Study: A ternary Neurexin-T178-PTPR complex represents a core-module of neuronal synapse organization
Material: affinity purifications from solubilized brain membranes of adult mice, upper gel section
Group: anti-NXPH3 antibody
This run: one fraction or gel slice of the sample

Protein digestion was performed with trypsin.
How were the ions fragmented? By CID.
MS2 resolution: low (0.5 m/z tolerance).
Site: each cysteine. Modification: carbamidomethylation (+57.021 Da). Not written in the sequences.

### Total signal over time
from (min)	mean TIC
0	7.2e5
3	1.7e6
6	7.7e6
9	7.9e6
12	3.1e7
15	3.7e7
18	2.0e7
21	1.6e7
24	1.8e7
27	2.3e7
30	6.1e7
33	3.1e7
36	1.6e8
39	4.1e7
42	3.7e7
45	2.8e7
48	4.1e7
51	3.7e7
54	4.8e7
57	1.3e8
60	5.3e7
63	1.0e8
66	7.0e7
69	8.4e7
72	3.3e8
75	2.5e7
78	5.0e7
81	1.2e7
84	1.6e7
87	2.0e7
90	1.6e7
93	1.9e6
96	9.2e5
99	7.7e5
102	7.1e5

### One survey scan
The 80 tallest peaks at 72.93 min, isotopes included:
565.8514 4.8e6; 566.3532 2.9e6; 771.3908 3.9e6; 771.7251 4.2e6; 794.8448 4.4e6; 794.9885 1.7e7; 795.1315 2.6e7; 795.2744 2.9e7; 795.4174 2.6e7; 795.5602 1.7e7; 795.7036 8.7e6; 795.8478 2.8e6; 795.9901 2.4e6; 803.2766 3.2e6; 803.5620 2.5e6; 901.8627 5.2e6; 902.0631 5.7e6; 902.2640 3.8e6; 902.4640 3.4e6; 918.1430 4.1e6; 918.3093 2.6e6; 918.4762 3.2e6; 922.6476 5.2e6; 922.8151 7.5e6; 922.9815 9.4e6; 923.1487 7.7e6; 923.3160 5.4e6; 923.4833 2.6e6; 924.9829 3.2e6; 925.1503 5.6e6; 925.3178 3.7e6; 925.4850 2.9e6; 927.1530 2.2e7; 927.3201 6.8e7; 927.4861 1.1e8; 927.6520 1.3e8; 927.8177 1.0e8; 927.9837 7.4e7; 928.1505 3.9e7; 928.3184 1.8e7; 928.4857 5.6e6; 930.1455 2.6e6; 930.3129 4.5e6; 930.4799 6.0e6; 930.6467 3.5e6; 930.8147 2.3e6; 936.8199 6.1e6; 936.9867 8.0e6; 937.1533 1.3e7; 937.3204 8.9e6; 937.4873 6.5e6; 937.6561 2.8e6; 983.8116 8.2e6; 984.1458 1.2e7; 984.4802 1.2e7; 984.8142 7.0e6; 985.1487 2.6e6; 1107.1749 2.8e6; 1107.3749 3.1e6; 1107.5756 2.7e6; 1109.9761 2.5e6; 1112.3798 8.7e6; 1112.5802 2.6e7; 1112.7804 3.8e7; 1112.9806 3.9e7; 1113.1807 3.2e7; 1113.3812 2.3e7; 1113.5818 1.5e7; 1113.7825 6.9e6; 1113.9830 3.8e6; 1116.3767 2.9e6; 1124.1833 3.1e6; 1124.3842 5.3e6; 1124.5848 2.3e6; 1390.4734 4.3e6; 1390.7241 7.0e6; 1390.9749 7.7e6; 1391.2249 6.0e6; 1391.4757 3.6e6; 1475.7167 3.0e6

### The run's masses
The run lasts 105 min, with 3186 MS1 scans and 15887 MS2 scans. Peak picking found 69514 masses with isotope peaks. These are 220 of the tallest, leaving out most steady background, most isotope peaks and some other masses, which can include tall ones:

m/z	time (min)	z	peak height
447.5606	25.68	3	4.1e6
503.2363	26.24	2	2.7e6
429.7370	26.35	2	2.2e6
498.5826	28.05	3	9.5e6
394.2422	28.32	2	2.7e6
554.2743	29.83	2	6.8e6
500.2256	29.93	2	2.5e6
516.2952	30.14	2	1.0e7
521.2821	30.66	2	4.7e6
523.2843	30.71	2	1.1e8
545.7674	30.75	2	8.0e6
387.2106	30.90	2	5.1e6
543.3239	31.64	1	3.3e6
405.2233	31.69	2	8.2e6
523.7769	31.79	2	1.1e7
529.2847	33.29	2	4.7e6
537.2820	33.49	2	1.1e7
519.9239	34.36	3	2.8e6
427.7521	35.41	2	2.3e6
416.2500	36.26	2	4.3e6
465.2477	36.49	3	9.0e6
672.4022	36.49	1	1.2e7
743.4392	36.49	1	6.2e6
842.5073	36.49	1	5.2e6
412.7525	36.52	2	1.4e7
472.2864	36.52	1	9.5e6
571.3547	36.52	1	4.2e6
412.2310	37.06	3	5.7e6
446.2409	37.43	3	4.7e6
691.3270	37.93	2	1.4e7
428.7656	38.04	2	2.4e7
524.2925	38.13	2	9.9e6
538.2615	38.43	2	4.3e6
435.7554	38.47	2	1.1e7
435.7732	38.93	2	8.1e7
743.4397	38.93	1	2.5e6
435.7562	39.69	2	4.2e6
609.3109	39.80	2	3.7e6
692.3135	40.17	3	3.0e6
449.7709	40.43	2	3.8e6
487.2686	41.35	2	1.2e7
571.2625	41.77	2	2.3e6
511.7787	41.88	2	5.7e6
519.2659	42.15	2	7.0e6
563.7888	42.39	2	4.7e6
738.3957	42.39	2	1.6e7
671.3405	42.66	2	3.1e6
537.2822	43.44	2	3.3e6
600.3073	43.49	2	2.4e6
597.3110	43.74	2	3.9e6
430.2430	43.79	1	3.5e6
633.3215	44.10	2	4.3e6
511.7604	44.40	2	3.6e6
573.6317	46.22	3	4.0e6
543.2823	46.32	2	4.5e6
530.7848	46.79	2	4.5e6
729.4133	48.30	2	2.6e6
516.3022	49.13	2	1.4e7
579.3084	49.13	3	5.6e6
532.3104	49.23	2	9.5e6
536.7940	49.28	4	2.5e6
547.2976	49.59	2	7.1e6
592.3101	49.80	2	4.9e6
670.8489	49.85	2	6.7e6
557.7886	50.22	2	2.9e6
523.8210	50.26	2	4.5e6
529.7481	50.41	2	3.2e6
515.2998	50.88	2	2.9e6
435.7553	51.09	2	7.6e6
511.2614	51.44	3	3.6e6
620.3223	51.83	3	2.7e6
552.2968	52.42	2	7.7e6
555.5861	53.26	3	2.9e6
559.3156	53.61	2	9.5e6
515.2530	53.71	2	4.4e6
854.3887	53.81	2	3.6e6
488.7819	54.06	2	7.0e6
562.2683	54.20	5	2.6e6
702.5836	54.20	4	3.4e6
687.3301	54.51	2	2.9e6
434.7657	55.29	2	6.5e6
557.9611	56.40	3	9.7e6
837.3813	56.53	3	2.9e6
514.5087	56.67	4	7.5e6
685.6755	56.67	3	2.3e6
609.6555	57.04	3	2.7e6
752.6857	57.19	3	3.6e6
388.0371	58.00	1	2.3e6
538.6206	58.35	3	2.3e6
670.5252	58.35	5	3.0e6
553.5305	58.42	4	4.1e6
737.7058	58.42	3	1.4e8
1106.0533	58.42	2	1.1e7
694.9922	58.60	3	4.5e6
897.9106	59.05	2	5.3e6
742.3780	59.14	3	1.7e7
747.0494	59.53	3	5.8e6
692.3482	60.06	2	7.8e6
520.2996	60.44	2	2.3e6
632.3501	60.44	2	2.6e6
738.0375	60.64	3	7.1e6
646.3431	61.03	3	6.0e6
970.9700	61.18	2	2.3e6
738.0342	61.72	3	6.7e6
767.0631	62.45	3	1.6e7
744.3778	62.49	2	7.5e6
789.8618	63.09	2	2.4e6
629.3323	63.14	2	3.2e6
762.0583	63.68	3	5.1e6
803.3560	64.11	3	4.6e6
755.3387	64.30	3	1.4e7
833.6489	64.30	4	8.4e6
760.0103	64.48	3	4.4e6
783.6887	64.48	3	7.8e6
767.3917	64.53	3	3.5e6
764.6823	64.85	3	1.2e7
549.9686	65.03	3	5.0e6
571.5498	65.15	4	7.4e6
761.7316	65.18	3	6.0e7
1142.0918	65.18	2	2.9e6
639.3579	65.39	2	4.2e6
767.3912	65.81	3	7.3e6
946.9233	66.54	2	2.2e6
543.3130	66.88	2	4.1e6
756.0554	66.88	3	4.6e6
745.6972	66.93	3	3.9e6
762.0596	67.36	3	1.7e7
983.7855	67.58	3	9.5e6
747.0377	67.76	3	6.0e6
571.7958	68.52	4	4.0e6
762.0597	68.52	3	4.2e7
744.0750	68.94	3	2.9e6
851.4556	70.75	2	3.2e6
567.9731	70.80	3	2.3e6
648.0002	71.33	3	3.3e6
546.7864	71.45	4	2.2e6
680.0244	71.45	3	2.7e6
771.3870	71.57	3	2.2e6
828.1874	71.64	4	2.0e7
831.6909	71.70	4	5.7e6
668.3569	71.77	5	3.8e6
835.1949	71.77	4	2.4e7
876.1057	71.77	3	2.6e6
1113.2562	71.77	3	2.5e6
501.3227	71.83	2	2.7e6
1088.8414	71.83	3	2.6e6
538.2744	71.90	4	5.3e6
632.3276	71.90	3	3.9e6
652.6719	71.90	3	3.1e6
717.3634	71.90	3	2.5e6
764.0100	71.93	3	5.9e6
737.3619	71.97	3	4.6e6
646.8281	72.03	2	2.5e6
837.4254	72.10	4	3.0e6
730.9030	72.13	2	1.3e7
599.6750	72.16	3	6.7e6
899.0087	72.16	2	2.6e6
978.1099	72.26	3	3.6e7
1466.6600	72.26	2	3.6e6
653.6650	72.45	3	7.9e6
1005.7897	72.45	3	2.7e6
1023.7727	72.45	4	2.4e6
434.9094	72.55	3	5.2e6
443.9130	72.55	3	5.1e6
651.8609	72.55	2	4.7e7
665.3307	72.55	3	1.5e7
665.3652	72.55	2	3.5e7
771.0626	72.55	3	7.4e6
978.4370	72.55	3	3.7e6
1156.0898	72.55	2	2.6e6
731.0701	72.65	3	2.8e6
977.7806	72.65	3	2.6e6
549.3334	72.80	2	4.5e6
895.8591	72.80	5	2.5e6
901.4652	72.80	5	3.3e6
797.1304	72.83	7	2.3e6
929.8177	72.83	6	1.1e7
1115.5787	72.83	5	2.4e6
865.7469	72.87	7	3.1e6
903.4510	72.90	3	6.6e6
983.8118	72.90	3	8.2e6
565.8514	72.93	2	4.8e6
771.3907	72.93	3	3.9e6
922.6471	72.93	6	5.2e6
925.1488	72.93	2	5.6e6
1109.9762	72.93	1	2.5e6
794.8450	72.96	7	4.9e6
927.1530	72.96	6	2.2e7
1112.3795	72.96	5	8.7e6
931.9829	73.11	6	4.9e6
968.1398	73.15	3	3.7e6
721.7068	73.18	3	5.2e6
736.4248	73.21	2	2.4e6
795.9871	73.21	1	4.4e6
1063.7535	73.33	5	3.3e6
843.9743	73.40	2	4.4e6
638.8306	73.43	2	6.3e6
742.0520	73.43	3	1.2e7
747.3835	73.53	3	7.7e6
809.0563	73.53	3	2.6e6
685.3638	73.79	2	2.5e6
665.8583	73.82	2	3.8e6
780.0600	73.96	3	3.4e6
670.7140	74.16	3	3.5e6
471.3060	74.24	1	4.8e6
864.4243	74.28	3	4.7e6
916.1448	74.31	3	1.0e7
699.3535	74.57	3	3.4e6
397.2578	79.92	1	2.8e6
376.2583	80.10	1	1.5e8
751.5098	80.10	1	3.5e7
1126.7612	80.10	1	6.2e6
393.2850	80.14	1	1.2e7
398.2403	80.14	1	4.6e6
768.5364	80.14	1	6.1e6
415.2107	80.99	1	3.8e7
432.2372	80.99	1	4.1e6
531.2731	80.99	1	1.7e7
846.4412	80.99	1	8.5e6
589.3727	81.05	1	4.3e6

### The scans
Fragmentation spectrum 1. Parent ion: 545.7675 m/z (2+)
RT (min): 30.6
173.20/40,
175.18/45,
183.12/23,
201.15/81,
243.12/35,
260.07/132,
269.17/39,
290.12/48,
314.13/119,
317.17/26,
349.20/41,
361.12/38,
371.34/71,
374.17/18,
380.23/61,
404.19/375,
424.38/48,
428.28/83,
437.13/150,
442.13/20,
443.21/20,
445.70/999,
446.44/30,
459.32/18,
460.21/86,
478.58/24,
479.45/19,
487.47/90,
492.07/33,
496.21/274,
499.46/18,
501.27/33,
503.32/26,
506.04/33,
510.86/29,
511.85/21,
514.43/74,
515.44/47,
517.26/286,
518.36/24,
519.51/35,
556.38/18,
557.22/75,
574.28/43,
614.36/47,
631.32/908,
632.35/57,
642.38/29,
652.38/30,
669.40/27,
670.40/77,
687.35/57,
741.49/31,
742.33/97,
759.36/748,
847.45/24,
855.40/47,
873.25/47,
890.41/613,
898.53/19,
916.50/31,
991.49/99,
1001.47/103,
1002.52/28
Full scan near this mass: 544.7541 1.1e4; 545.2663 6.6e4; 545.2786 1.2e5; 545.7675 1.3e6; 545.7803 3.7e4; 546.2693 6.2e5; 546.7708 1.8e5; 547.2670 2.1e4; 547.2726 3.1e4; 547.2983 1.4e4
Ion assignments: 175.18 -> y1 +R | 290.12 -> y2 +D | 404.19 -> y3 +N | 517.26 -> y4 +L | 631.32 -> y5 +N | 759.36 -> y6 +Q | 380.23 -> y6++ | 890.41 -> y7 +M | 445.70 -> y7++ | 991.49 -> y8 +T | 496.21 -> y8++ | 201.15 -> b2 +VT | 460.21 -> b4 +MQ | 574.28 -> b5 +N | 687.35 -> b6 +L | 916.50 -> b8 +ND | 614.36 -> y5-NH3 | 742.33 -> y6-NH3 | 487.47 -> y8-H2O++ | 183.12 -> b2-H2O | 314.13 -> b3-H2O | 442.13 -> b4-H2O | 557.22 -> b5-NH3 | 669.40 -> b6-H2O | 670.40 -> b6-NH3 | 173.20 -> a2 | 518.36 -> y4 iso1 | 632.35 -> y5 iso1
Suggested sequence: VTMQNLNDR
How sure: firm
Close rivals: none

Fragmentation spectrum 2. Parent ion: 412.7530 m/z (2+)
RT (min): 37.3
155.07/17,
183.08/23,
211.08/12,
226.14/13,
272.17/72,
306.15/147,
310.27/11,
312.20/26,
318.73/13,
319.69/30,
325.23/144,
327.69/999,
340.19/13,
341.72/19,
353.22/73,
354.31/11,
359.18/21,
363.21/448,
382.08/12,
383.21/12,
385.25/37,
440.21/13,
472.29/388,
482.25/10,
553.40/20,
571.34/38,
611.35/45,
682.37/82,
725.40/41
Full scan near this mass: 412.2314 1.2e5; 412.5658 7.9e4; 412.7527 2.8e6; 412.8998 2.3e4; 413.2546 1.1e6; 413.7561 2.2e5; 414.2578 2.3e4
Ion assignments: 385.25 -> y3 +LPR | 440.21 -> b5 | 325.23 -> b4-H2O
Suggested sequence: TAVAPLPR
How sure: tentative
Close rivals: TVAPALPR - speculative
Different peptides fit this precursor.

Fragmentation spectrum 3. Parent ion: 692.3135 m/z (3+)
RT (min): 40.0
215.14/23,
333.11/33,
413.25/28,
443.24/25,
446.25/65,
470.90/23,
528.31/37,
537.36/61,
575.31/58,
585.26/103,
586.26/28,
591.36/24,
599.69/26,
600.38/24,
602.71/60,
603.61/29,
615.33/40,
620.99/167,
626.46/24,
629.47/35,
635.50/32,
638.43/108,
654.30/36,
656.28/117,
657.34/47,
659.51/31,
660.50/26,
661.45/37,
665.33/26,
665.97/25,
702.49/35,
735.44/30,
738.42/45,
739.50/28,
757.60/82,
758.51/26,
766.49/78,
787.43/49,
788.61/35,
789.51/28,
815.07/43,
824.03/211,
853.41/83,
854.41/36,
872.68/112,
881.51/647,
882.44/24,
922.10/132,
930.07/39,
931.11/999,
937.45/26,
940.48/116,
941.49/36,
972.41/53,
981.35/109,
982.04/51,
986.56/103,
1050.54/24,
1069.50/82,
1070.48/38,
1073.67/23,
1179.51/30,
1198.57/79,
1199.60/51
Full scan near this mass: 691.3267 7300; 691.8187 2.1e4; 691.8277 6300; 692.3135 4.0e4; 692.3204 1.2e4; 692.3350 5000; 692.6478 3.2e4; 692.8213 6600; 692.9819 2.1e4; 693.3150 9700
Ion assignments: 413.25 -> y3 +HTR | 585.26 -> y5 +GD | 656.28 -> y6 +A | 787.43 -> y7 +M | 972.41 -> y9 +GQ | 537.36 -> y10++ +T | 602.71 -> y11++ +M | 638.43 -> y12++ +A | 702.49 -> y13++ +Q | 766.49 -> y14++ +Q | 824.03 -> y15++ +D | 881.51 -> y16++ +D | 931.11 -> y17++ +V | 620.99 -> y17+++ | 981.35 -> y18++ +T | 215.14 -> b2 +LT | 757.60 -> y14-H2O++ | 922.10 -> y17-H2O++ | 654.30 -> b6-H2O | 853.41 -> b8-H2O | 872.68 -> y16-H2O++ or y16-NH3++ | 586.26 -> y5 iso1 | 657.34 -> y6 iso1
Suggested sequence: LTVDDQQAMTGQMAGDHTR
How sure: firm
Close rivals: none

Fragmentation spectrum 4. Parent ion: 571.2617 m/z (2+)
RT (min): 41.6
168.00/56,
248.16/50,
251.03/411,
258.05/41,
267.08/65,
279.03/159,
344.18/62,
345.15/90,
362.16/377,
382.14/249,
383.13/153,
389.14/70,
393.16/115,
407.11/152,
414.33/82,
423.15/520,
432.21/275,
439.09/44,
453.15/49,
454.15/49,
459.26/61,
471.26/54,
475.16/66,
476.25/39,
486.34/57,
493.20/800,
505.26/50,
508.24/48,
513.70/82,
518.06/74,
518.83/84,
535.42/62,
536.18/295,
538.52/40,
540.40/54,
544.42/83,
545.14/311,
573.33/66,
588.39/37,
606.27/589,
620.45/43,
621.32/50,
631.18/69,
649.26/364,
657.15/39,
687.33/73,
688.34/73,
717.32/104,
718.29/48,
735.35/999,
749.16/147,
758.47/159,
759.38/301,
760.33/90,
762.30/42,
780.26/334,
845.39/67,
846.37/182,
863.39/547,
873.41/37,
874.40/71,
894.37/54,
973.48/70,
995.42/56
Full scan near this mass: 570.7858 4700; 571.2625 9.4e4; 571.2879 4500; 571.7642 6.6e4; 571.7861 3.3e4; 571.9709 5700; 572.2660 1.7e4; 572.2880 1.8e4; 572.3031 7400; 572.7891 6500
Ion assignments: 248.16 -> y2 +TK | 362.16 -> y3 +N | 493.20 -> y4 +M | 606.27 -> y5 +L | 735.35 -> y6 +E | 863.39 -> y7 +Q | 432.21 -> y7++ | 513.70 -> y8++ +Y | 279.03 -> b2 +DY | 407.11 -> b3 +Q | 536.18 -> b4 +E | 649.26 -> b5 +L | 780.26 -> b6 +M | 894.37 -> b7 +N | 995.42 -> b8 +T | 344.18 -> y3-H2O | 345.15 -> y3-NH3 | 475.16 -> y4-H2O | 717.32 -> y6-H2O | 845.39 -> y7-H2O | 846.37 -> y7-NH3 | 389.14 -> b3-H2O | 518.06 -> b4-H2O | 631.18 -> b5-H2O | 762.30 -> b6-H2O | 251.03 -> a2
Suggested sequence: DYQELMNTK
How sure: firm
Close rivals: none

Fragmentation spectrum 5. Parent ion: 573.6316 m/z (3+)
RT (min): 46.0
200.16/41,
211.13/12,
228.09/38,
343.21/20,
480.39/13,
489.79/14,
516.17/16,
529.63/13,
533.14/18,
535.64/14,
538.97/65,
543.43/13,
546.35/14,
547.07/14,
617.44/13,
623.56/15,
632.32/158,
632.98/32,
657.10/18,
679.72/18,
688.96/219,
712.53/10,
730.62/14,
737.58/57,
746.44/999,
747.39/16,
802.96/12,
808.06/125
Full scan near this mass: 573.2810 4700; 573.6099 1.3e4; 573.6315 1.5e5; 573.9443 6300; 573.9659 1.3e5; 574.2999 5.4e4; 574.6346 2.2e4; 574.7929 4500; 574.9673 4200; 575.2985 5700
Ion assignments: 632.32 -> y10++ | 688.96 -> y11++ +I | 746.44 -> y12++ +D | 228.09 -> b2 +NL | 737.58 -> y12-H2O++ | 200.16 -> a2
Suggested sequence: NLDIERPTYTNLNR
How sure: firm
Close rivals: none

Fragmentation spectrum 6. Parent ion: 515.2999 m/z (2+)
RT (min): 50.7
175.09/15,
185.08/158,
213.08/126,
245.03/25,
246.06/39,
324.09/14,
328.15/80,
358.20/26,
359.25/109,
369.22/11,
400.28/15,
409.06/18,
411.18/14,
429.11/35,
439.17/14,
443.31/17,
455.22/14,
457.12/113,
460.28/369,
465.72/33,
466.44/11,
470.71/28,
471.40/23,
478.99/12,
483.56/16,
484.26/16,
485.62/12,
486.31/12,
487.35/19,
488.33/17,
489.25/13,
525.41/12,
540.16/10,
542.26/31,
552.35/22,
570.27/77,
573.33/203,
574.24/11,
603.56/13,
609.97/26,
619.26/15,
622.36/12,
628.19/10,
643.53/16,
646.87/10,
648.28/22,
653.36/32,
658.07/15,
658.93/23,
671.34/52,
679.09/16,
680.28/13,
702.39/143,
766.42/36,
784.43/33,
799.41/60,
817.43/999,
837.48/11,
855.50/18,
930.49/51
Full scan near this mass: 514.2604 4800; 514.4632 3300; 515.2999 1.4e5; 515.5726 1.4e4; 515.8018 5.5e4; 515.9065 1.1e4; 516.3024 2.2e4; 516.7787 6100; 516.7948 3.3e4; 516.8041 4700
Ion assignments: 246.06 -> y2 +AR | 359.25 -> y3 +L | 460.28 -> y4 +T | 573.33 -> y5 +L | 702.39 -> y6 +E | 817.43 -> y7 +D | 930.49 -> y8 +L | 465.72 -> y8++ | 213.08 -> b2 +VL | 328.15 -> b3 +D | 457.12 -> b4 +E | 570.27 -> b5 +L | 671.34 -> b6 +T | 784.43 -> b7 +L | 799.41 -> y7-H2O | 552.35 -> b5-H2O | 653.36 -> b6-H2O | 766.42 -> b7-H2O | 185.08 -> a2 | 429.11 -> a4 | 542.26 -> a5 | 574.24 -> y5 iso1
Suggested sequence: VLDELTLAR
How sure: firm
Close rivals: none

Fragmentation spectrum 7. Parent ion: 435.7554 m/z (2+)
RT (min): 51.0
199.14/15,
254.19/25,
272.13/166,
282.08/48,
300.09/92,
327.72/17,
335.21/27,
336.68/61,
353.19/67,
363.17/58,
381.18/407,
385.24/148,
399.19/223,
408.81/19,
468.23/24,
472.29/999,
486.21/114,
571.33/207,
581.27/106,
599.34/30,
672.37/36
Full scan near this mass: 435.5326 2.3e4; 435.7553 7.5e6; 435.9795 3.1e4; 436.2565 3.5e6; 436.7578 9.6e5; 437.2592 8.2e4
Ion assignments: 272.13 -> y2 +PR | 385.24 -> y3 +L | 472.29 -> y4 +S | 399.19 -> b4 | 486.21 -> b5 +S | 599.34 -> b6 +L | 254.19 -> y2-H2O | 381.18 -> b4-H2O | 468.23 -> b5-H2O | 581.27 -> b6-H2O | 571.33 -> a6
Suggested sequence: AVVESLPR
How sure: tentative
Close rivals: AVEVSLPR - speculative
Two adjacent residues could be the other way round.

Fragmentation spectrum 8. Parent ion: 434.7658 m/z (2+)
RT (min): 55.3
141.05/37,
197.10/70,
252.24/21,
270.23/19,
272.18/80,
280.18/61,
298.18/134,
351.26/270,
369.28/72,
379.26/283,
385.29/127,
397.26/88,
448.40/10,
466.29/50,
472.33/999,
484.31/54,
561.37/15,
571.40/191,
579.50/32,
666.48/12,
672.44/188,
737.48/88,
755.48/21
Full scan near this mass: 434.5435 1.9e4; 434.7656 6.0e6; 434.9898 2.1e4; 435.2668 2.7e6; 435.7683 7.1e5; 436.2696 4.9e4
Ion assignments: 272.18 -> y2 +PR | 472.33 -> y4 +IS | 571.40 -> y5 +V | 755.48 -> y7 +SP | 298.18 -> b3 +LSP | 397.26 -> b4 +V | 737.48 -> y7-H2O | 280.18 -> b3-H2O | 379.26 -> b4-H2O | 579.50 -> b6-H2O | 270.23 -> a3
Suggested sequence: LSPVISPR
How sure: good
Close rivals: LSPVSIPR - speculative
Two adjacent residues could be the other way round.

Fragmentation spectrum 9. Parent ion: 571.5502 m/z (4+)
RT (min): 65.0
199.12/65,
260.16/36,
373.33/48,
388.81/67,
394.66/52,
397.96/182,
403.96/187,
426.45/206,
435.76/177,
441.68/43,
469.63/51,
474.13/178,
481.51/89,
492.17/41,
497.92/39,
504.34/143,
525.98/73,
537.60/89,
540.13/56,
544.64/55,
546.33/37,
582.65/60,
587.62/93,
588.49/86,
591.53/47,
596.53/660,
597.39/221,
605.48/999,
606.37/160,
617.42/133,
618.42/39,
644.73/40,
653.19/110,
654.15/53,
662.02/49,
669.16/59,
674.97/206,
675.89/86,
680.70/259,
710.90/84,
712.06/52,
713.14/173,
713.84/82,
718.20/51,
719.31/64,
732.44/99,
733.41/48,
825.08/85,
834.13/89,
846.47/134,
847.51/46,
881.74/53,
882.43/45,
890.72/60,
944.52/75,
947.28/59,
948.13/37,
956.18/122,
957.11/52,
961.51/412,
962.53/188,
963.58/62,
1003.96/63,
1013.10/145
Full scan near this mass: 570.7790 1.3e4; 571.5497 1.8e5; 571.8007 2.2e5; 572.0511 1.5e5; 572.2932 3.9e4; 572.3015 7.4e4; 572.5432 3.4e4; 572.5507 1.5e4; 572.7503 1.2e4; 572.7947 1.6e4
Ion assignments: 260.16 -> y2 +IK | 373.33 -> y3 +L | 504.34 -> y4 +M | 617.42 -> y5 +I | 732.44 -> y6 +D | 846.47 -> y7 +N | 961.51 -> y8 +D | 481.51 -> y8++ | 497.92 -> b9++ | 605.48 -> b11++ +NT | 662.02 -> b12++ +L | 719.31 -> b13++ +D | 834.13 -> b15++ +ND | 956.18 -> b17++ +IM | 944.52 -> y8-NH3 | 596.53 -> b11-H2O++ | 825.08 -> b15-H2O++ | 199.12 -> a2 | 618.42 -> y5 iso1 | 733.41 -> y6 iso1 | 847.51 -> y7 iso1 | 962.53 -> y8 iso1
Suggested sequence: IITHPNFNGNTLDNDIMLIK
How sure: firm
Close rivals: none

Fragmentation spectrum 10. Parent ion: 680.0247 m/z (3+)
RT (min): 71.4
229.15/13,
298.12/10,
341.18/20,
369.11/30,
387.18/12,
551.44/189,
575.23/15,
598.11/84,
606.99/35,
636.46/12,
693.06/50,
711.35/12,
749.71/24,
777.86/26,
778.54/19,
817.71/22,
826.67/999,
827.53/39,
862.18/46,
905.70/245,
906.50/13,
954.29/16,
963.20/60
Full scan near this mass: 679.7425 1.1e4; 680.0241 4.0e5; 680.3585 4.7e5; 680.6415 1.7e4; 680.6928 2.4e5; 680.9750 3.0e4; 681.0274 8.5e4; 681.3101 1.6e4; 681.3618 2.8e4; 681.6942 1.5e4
Ion assignments: 606.99 -> y10++ | 693.06 -> y12++ +GD | 749.71 -> y13++ +L | 777.86 -> y14++ +G | 826.67 -> y15++ +P | 551.44 -> y15+++ | 862.18 -> y16++ +A | 905.70 -> y17++ +S | 963.20 -> y18++ +D | 229.15 -> b2 +ID | 387.18 -> b4 +SA | 369.11 -> b4-H2O | 598.11 -> y10-H2O++ or y17-H2O+++
Suggested sequence: IDSAPGLGDFLQLHIEQGK
How sure: firm
Close rivals: none

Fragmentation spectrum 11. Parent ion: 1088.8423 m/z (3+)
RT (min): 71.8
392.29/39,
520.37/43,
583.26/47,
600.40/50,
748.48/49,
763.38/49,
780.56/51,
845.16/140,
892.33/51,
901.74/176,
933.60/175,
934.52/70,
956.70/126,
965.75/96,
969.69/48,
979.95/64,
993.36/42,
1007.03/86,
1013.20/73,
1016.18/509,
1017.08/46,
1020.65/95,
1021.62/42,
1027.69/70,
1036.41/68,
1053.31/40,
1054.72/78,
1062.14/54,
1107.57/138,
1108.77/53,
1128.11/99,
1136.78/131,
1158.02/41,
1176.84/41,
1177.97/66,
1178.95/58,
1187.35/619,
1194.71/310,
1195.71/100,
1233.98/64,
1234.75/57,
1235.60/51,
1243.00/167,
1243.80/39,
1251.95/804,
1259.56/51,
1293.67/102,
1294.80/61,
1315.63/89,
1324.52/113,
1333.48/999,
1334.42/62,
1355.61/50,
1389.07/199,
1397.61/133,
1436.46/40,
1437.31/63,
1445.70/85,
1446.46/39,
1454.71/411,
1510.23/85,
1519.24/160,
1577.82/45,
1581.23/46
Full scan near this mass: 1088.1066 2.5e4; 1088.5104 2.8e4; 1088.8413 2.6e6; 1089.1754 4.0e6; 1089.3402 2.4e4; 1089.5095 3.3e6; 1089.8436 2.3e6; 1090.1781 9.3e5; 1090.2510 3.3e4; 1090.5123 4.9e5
Ion assignments: 392.29 -> y4 | 520.37 -> y5 +Q | 748.48 -> y7 +EV | 933.60 -> y9 +GQ | 1020.65 -> y10 +S | 1107.57 -> y11 +S | 1194.71 -> y12 +S | 1293.67 -> y13 +V | 780.56 -> y15++ +HE | 845.16 -> y16++ +E | 901.74 -> y17++ +I | 965.75 -> y18++ +Q | 1016.18 -> y19++ +T | 1136.78 -> y21++ +QI | 1187.35 -> y22++ +T | 1251.95 -> y23++ +E | 1333.48 -> y24++ +Y | 1397.61 -> y25++ +Q | 600.40 -> b5 | 763.38 -> b6 +Y | 1437.31 -> b25++ | 956.70 -> y18-H2O++ | 583.26 -> b5-NH3 | 1007.03 -> y19-H2O++ or y27-H2O+++ | 934.52 -> y9 iso1 | 1021.62 -> y10 iso1 | 1195.71 -> y12 iso1 | 1294.80 -> y13 iso1
Suggested sequence: DIENQYETQITQIEHEVSSSGQEVQSSAK
How sure: firm
Close rivals: none

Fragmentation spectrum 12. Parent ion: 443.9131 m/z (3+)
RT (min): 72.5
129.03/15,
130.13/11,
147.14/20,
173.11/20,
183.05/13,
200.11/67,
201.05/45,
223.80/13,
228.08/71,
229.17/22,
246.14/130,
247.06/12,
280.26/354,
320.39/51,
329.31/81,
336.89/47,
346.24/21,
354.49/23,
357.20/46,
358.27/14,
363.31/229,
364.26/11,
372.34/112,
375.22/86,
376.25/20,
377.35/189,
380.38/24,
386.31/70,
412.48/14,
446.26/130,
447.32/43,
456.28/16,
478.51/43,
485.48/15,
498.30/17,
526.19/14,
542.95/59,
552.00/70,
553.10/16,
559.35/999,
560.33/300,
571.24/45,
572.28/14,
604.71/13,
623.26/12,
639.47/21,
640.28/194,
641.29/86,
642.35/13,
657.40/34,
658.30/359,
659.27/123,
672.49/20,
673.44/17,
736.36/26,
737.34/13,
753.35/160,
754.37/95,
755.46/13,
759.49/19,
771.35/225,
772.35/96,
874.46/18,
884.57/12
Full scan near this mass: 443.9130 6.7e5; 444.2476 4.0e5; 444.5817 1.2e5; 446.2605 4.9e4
Ion assignments: 147.14 -> y1 +K | 246.14 -> y2 +V | 375.22 -> y3 +E | 446.26 -> y4 +A | 559.35 -> y5 +I | 280.26 -> y5++ | 336.89 -> y6++ +I | 759.49 -> y7 +S | 380.38 -> y7++ | 874.46 -> y8 +D | 552.00 -> y10++ +DL | 571.24 -> b5 | 658.30 -> b6 +S | 771.35 -> b7 +I | 386.31 -> b7++ | 357.20 -> y3-H2O | 640.28 -> b6-H2O | 753.35 -> b7-H2O | 377.35 -> b7-H2O++ | 200.11 -> a2 | 358.27 -> y3-H2O iso1 | 376.25 -> y3 iso1 | 447.32 -> y4 iso1 | 560.33 -> y5 iso1 | 572.28 -> b5 iso1 | 641.29 -> b6-H2O iso1 | 659.27 -> b6 iso1 | 754.37 -> b7-H2O iso1 | 772.35 -> b7 iso1
Suggested sequence: NLDLDSIIAEVK
How sure: firm
Close rivals: none

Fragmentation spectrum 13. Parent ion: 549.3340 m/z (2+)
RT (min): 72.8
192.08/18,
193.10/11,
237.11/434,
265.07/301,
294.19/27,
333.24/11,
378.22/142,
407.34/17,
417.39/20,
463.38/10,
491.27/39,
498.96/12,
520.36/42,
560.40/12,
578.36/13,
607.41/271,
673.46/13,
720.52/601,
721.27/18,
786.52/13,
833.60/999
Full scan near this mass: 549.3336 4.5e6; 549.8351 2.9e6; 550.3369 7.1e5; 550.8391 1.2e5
Ion assignments: 294.19 -> y2 +FK | 520.36 -> y4 +IL | 607.41 -> y5 +S | 720.52 -> y6 +I | 833.60 -> y7 +I | 265.07 -> b2 +TY | 378.22 -> b3 +I | 491.27 -> b4 +I | 578.36 -> b5 +S | 673.46 -> b6-H2O | 786.52 -> b7-H2O | 237.11 -> a2
Suggested sequence: TYIISILFK
How sure: firm
Close rivals: none

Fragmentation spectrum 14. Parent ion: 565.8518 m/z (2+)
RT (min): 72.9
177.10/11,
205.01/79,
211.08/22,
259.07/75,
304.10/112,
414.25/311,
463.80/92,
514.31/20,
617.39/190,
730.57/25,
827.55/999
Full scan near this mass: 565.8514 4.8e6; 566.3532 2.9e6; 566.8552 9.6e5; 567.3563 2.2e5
Ion assignments: 617.39 -> y5 | 730.57 -> y6 +I | 827.55 -> y7 +P | 414.25 -> y7++ | 463.80 -> y8++ +V | 205.01 -> b2 +FG | 304.10 -> b3 +V | 514.31 -> b5 +PI | 177.10 -> a2
Suggested sequence: FGVPIPIFIK
How sure: good
Close rivals: none

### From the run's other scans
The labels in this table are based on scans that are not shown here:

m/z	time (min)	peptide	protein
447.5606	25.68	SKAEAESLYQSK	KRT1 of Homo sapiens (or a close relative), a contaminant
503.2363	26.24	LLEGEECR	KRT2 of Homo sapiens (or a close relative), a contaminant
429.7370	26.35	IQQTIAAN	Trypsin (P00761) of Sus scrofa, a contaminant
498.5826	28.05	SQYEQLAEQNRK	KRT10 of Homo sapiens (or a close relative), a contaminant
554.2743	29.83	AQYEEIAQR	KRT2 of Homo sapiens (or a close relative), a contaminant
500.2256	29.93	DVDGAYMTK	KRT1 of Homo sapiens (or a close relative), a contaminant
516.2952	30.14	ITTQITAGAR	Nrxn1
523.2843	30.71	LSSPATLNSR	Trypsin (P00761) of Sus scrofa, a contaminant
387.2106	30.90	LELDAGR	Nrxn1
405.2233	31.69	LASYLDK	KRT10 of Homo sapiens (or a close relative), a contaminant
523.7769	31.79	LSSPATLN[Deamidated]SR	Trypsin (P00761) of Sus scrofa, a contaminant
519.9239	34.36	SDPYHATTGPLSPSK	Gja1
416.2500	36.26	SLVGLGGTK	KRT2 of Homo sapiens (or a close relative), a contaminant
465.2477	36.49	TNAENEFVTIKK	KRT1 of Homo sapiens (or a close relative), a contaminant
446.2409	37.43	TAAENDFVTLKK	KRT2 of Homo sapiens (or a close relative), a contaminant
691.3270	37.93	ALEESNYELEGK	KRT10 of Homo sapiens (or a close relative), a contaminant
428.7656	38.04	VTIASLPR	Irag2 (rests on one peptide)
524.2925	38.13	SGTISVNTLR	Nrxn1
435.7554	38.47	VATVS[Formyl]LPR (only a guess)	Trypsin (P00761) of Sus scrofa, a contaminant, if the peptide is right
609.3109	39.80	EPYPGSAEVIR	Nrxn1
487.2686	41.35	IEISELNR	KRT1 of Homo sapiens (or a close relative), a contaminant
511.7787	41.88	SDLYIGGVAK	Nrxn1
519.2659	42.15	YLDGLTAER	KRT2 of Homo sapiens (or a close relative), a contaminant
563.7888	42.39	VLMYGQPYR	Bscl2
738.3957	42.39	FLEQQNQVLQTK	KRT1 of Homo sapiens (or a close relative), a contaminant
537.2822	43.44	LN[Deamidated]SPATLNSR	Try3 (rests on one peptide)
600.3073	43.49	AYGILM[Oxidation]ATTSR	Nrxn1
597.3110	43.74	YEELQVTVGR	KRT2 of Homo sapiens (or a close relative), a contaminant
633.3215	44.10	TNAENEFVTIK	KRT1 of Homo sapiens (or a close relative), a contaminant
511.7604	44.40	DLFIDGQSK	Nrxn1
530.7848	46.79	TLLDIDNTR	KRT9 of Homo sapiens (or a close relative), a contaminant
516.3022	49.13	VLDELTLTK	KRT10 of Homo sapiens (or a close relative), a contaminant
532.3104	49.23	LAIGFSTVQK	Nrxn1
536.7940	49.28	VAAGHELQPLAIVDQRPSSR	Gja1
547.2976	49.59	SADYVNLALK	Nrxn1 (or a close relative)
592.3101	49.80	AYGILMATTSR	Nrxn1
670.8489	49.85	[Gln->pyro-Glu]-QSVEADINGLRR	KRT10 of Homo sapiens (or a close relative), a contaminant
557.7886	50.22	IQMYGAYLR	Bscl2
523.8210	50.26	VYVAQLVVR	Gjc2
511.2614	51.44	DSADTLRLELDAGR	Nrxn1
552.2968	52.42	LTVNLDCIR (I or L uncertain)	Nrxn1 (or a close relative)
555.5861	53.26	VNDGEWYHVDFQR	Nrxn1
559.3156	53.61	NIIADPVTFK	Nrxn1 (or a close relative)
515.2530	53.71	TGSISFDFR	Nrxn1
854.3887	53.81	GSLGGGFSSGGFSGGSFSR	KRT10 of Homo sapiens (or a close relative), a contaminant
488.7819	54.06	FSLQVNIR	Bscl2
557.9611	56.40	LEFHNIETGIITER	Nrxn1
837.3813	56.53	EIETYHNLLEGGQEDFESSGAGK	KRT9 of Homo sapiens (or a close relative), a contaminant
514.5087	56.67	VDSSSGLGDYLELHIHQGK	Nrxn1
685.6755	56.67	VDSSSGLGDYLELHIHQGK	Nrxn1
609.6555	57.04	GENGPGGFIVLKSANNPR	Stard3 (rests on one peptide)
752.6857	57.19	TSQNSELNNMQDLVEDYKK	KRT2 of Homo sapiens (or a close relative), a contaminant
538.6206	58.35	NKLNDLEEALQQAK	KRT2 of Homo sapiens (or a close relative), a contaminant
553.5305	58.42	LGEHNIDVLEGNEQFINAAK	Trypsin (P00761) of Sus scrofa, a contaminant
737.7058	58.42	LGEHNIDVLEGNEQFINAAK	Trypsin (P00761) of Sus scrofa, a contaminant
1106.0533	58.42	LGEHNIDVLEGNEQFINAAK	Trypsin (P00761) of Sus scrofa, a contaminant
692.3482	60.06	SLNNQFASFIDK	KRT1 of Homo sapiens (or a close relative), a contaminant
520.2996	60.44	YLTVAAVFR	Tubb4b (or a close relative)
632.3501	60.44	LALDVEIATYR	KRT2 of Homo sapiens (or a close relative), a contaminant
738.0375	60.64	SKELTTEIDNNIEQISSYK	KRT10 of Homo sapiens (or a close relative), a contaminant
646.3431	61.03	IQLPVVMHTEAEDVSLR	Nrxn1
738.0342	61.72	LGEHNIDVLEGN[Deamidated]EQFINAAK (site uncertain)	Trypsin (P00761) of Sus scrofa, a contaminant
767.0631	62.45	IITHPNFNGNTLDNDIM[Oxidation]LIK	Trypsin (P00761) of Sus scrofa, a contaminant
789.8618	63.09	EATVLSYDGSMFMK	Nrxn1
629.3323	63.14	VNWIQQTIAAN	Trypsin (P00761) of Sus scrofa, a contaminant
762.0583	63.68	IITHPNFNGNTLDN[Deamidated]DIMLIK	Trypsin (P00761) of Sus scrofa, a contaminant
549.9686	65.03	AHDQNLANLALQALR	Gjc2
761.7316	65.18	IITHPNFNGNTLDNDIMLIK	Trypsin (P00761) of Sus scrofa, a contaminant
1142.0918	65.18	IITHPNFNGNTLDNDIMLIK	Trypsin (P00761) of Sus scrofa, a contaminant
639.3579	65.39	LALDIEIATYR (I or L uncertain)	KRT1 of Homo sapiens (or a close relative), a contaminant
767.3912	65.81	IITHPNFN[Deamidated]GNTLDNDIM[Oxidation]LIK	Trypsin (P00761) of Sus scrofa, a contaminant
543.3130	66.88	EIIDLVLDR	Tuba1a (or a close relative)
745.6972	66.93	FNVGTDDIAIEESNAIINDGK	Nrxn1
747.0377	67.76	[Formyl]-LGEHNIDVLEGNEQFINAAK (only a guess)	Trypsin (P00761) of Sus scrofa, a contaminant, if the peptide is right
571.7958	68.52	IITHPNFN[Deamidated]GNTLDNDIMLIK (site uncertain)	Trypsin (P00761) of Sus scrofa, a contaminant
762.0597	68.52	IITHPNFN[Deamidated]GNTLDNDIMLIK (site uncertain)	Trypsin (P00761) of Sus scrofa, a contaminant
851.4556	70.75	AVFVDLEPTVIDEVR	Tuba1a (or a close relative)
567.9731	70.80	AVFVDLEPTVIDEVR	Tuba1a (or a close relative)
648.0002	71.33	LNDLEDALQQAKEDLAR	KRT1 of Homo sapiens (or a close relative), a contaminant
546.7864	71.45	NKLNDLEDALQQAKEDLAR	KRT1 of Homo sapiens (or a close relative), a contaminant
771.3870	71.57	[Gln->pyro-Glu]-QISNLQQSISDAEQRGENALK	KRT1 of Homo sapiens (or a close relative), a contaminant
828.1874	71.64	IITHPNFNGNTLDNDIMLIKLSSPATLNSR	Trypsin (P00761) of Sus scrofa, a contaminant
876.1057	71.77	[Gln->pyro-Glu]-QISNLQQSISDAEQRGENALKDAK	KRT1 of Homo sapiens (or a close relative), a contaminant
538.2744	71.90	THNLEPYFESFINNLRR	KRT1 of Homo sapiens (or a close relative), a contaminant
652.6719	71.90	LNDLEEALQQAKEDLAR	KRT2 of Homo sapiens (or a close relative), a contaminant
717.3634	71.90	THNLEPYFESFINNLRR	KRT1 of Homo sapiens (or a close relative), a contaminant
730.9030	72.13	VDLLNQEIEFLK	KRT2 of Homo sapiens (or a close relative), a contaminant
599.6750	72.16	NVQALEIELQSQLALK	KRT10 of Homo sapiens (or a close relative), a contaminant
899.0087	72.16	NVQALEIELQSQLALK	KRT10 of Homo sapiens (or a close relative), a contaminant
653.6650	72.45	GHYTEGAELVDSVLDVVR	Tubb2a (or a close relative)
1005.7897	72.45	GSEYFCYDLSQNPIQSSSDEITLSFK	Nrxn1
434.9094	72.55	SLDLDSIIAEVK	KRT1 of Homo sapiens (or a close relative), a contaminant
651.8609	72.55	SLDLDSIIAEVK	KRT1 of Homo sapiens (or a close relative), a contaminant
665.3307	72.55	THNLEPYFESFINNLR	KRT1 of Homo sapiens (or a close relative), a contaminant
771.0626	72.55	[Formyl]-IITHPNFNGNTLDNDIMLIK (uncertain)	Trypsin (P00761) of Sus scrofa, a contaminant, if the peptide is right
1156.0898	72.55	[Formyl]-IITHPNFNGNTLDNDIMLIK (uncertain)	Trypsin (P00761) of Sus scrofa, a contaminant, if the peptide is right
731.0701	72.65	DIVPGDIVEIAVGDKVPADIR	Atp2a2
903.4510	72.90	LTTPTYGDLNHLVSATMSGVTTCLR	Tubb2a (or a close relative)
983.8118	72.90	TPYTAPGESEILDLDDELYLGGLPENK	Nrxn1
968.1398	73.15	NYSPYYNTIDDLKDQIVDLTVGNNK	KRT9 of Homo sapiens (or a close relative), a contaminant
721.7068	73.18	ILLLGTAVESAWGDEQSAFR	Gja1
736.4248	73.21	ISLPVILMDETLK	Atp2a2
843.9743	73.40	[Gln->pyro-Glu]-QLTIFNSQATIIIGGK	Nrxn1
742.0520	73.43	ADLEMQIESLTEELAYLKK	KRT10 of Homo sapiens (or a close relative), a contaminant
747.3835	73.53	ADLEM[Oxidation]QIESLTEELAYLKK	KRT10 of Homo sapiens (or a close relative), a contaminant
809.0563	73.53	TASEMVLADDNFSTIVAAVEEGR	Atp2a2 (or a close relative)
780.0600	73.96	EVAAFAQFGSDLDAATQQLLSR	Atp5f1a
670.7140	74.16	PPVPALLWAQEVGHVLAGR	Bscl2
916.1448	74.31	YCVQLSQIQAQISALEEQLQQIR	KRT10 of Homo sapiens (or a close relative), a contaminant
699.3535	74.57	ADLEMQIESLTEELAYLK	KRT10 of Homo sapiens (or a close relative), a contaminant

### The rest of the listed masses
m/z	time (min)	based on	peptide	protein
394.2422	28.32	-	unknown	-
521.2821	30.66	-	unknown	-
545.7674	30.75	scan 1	VTMQNLNDR	KRT10 of Homo sapiens (or a close relative), a contaminant
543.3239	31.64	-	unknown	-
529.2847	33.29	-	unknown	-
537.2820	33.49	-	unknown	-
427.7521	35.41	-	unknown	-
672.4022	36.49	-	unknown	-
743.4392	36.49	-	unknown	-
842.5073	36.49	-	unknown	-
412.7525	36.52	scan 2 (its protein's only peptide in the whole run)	TAVAPLPR (uncertain)	Kbtbd11, if the peptide is right (rests on one peptide)
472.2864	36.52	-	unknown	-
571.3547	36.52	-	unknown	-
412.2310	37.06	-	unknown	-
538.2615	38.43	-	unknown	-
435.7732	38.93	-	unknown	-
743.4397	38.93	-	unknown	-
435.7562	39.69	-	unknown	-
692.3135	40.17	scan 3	LTVDDQQAMTGQMAGDHTR	Nrxn1
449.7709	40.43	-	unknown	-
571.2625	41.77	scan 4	DYQELMNTK	KRT1 of Homo sapiens (or a close relative), a contaminant
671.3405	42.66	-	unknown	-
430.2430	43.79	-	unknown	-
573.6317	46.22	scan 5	NLDIERPTYTNLNR	Tuba1a (or a close relative)
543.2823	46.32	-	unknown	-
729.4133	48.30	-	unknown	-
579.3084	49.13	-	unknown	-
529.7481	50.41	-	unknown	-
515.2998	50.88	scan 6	VLDELTLAR	KRT16 of Homo sapiens (or a close relative), a contaminant
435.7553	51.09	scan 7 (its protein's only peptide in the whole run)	AVVESLPR (uncertain)	Rnf181, if the peptide is right (rests on one peptide)
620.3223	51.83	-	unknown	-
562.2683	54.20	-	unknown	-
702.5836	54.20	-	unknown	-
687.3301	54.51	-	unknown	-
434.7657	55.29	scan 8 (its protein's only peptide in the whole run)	LSPVISPR	Pde4d (rests on one peptide)
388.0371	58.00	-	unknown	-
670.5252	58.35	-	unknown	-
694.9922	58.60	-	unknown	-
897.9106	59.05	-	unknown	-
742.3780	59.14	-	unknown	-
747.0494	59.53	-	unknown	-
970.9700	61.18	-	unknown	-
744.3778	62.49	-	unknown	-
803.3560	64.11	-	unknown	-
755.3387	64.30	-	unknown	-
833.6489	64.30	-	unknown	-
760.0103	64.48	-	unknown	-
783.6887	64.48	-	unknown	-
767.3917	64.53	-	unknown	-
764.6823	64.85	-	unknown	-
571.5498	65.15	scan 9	IITHPNFNGNTLDNDIMLIK	Trypsin (P00761) of Sus scrofa, a contaminant
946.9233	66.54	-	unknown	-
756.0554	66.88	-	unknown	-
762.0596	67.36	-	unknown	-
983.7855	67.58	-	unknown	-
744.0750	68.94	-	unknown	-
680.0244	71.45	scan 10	IDSAPGLGDFLQLHIEQGK	Nrxn3
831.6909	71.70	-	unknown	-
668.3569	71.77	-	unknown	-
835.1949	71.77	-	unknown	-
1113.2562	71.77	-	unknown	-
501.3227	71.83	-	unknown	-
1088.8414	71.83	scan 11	DIENQYETQITQIEHEVSSSGQEVQSSAK	KRT9 of Homo sapiens (or a close relative), a contaminant
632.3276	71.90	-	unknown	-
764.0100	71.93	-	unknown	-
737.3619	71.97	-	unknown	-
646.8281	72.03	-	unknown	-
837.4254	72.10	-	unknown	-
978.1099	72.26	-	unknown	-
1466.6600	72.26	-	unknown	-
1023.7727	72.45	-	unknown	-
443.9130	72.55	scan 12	NLDLDSIIAEVK	KRT2 of Homo sapiens (or a close relative), a contaminant
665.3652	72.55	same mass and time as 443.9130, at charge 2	NLDLDSIIAEVK	KRT2 of Homo sapiens (or a close relative), a contaminant
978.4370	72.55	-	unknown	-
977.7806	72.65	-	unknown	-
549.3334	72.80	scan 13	TYIISILFK	Gja1 (or a close relative)
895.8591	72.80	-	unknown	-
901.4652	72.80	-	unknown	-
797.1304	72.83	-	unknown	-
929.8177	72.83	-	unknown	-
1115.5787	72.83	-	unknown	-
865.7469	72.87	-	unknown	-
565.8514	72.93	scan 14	FGVPIPIFIK	Igsf9b
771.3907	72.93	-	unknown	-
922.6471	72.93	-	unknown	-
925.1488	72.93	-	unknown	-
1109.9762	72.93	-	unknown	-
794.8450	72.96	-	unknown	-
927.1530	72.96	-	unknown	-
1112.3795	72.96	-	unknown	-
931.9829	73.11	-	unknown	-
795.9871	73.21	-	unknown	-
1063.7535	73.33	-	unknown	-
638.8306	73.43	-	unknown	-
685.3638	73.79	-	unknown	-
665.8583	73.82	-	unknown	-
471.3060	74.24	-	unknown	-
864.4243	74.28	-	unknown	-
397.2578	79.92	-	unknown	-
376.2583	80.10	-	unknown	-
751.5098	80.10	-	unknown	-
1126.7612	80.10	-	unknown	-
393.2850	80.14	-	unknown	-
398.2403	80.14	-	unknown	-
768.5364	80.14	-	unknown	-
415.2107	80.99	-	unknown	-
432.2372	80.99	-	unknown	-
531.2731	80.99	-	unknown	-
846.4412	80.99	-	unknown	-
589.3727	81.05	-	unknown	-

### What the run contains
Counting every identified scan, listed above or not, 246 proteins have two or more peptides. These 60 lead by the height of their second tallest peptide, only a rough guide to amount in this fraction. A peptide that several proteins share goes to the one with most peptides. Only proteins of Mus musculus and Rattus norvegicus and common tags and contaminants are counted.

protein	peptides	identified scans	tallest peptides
Trypsin (P00761, Sus scrofa), a common contaminant	39	409	1.7e8 1.4e8 1.1e8
Keratin, type II cytoskeletal 1 (KRT1, P04264, Homo sapiens), a common contaminant	82	235	4.7e7 1.6e7 1.5e7
Keratin, type I cytoskeletal 10 (KRT10, P13645, Homo sapiens), a common contaminant	54	159	1.7e7 1.4e7 1.4e7
Neurexin-1 (Nrxn1, Q9CS84)	90	327	1.0e7 9.9e6 9.7e6
Keratin, type II cytoskeletal 2 epidermal (KRT2, P35908, Homo sapiens), a common contaminant	55	142	1.3e7 7.0e6 6.8e6
Tubulin beta-2A chain (Tubb2a, Q7TMM9)	36	99	7.9e6 6.6e6 2.9e6
Seipin (Bscl2, Q9Z2E9)	21	53	7.0e6 4.7e6 3.5e6
Gap junction alpha-1 protein (Gja1, P23242)	26	73	5.2e6 4.5e6 4.0e6
Gap junction gamma-2 protein (Gjc2, Q8BQU6)	21	50	5.0e6 4.5e6 1.1e6
Tubulin alpha-1A chain (Tuba1a, P68369) (or a close relative)	24	66	4.1e6 4.0e6 3.3e6
Keratin, type I cytoskeletal 9 (KRT9, P35527, Homo sapiens), a common contaminant	46	96	4.5e6 3.7e6 2.9e6
Sarcoplasmic/endoplasmic reticulum calcium ATPase 2 (Atp2a2, O55143)	47	78	2.8e6 2.6e6 2.4e6
Keratin, type I cytoskeletal 16 (KRT16, P08779, Homo sapiens), a common contaminant	37	60	2.9e6 2.6e6 1.4e6
Neurexin-3 (Nrxn3, Q6P9K9)	50	116	2.7e6 1.8e6 1.4e6
ATP synthase F(1) complex subunit alpha, mitochondrial (Atp5f1a, Q03265)	29	48	3.4e6 1.8e6 1.7e6
Polycystin-2 (Pkd2, O35245)	37	65	1.8e6 1.7e6 1.4e6
Keratin, type II cytoskeletal 6A (KRT6A, P02538, Homo sapiens), a common contaminant	38	59	2.1e6 1.6e6 1.4e6
Tubulin beta-4A chain (Tubb4a, Q9D6F9)	5	9	1.6e6 1.4e6 4.0e5
SRC kinase signaling inhibitor 1 (Srcin1, Q9QWI6)	65	78	1.6e6 1.3e6 1.1e6
Ighg protein (Ighg, Q8R3H6)	21	36	2.9e6 1.2e6 1.1e6
Neurexin-2 (Nrxn2, E9Q7X7)	61	100	1.5e6 1.1e6 1.1e6
Sodium/potassium-transporting ATPase subunit alpha-3 (Atp1a3, Q6PIC6)	45	66	1.6e6 1.1e6 9.7e5
Protein turtle homolog B (Igsf9b, E9PZ19)	34	46	4.8e6 1.1e6 1.0e6
Albumin (ALB, P02769, Bos taurus), a common contaminant	32	42	1.2e6 1.1e6 8.3e5
Excitatory amino acid transporter 2 (Slc1a2, P43006)	15	26	1.2e6 1.1e6 8.9e5
Excitatory amino acid transporter 1 (Slc1a3, P56564)	6	12	2.2e6 1.1e6 3.5e5
Ig-like domain-containing protein (Q9D8L4)	10	24	1.2e6 1.0e6 7.3e5
Alpha-S1-casein (CSN1S1, P02662, Bos taurus), a common contaminant	5	6	1.3e6 9.3e5 1.3e5
Keratin, type II cytoskeletal 5 (KRT5, P13647, Homo sapiens), a common contaminant	10	10	9.2e5 8.8e5 2.1e5
AP-2 complex subunit alpha-1 (Ap2a1, P17426)	47	62	1.3e6 8.3e5 7.7e5
Voltage-dependent P/Q-type calcium channel subunit alpha-1A (Cacna1a, P97445)	51	69	1.0e6 8.1e5 5.7e5
AP-2 complex subunit beta (Ap2b1, Q9DBG3)	48	68	1.2e6 8.1e5 7.3e5
Tubulin alpha-1B chain (Tuba1b, P05213) (or a close relative)	3	6	8.5e5 8.1e5 5.6e4
Keratin, type I cytoskeletal 14 (KRT14, P02533, Homo sapiens), a common contaminant	22	40	9.9e5 8.0e5 7.8e5
Synaptotagmin-1 (Syt1, P46096)	18	26	8.5e5 7.5e5 7.0e5
Ubiquitin-ribosomal protein eS31 fusion protein (Rps27a, P62983) (or a close relative)	4	9	1.0e6 7.3e5 1.5e5
Glutamate receptor ionotropic, NMDA 1 (Grin1, P35438)	37	46	7.3e5 7.0e5 6.6e5
Tubulin beta-4B chain (Tubb4b, P68372)	8	22	2.3e6 6.9e5 6.5e5
Tubulin alpha-4A chain (Tuba4a, P68368)	4	6	1.5e6 6.9e5 6.8e5
Solute carrier family 12 member 5 (Slc12a5, Q91V14)	22	25	7.6e5 6.0e5 3.2e5
Electrogenic aspartate/glutamate antiporter SLC25A12, mitochondrial (Slc25a12, Q8BH59)	24	28	6.6e5 5.8e5 3.4e5
Complement decay-accelerating factor, GPI-anchored (Cd55, Q61475)	9	14	8.2e5 5.8e5 2.6e5
Tubulin beta-3 chain (Tubb3, Q9ERD7)	9	15	6.4e5 5.7e5 4.6e5
Vesicle-fusing ATPase (Nsf, P46460)	41	51	6.7e5 5.5e5 4.9e5
Phospholipid phosphatase-related protein type 4 (Plppr4, Q7TME0)	28	40	9.8e5 5.3e5 3.9e5
ERC protein 2 (Erc2, Q6PH08)	32	35	6.1e5 5.3e5 2.6e5
AP-2 complex subunit mu (Ap2m1, P84091)	20	25	5.4e5 5.3e5 4.1e5
Calcium/calmodulin-dependent protein kinase type II subunit beta (Camk2b, P28652)	14	20	6.1e5 5.3e5 4.7e5
Keratin, type II cytoskeletal 5 (Krt5, Q922U2), a common contaminant	9	16	5.4e5 5.2e5 2.7e5
AP-2 complex subunit alpha-2 (Ap2a2, P17427)	32	41	5.3e5 5.0e5 4.8e5
Membrane-associated guanylate kinase, WW and PDZ domain-containing protein 2 (Magi2, Q9WVQ1)	30	37	4.8e5 4.6e5 4.5e5
Heat shock cognate 71 kDa protein (Hspa8, P63017)	22	29	5.4e5 4.6e5 3.7e5
Voltage-dependent L-type calcium channel subunit beta-1 (Cacnb1, Q8R3Z5)	14	16	5.4e5 4.5e5 1.7e5
Receptor-type tyrosine-protein phosphatase S (Ptprs, B0V2N1)	32	41	1.0e6 4.4e5 4.3e5
Plasma membrane calcium-transporting ATPase 2 (Atp2b2, Q9R0K7)	29	38	5.2e5 3.9e5 3.6e5
Immunoglobulin heavy variable 1-26 (Ighv1-26, A0A075B5V0)	5	5	6.9e5 3.8e5 5.9e4
Cytospin-B (Specc1, Q5SXY1)	33	36	6.6e5 3.7e5 3.7e5
MAb 31C6 heavy chain (HC, A0A0B6VMB2)	6	8	4.9e5 3.7e5 7.7e4
Calcium-activated potassium channel subunit alpha-1 (Kcnma1, Q08460)	17	21	1.5e6 3.6e5 2.1e5
Glutamate receptor ionotropic, NMDA 2B (Grin2b, Q01097)	22	25	3.3e5 3.3e5 2.5e5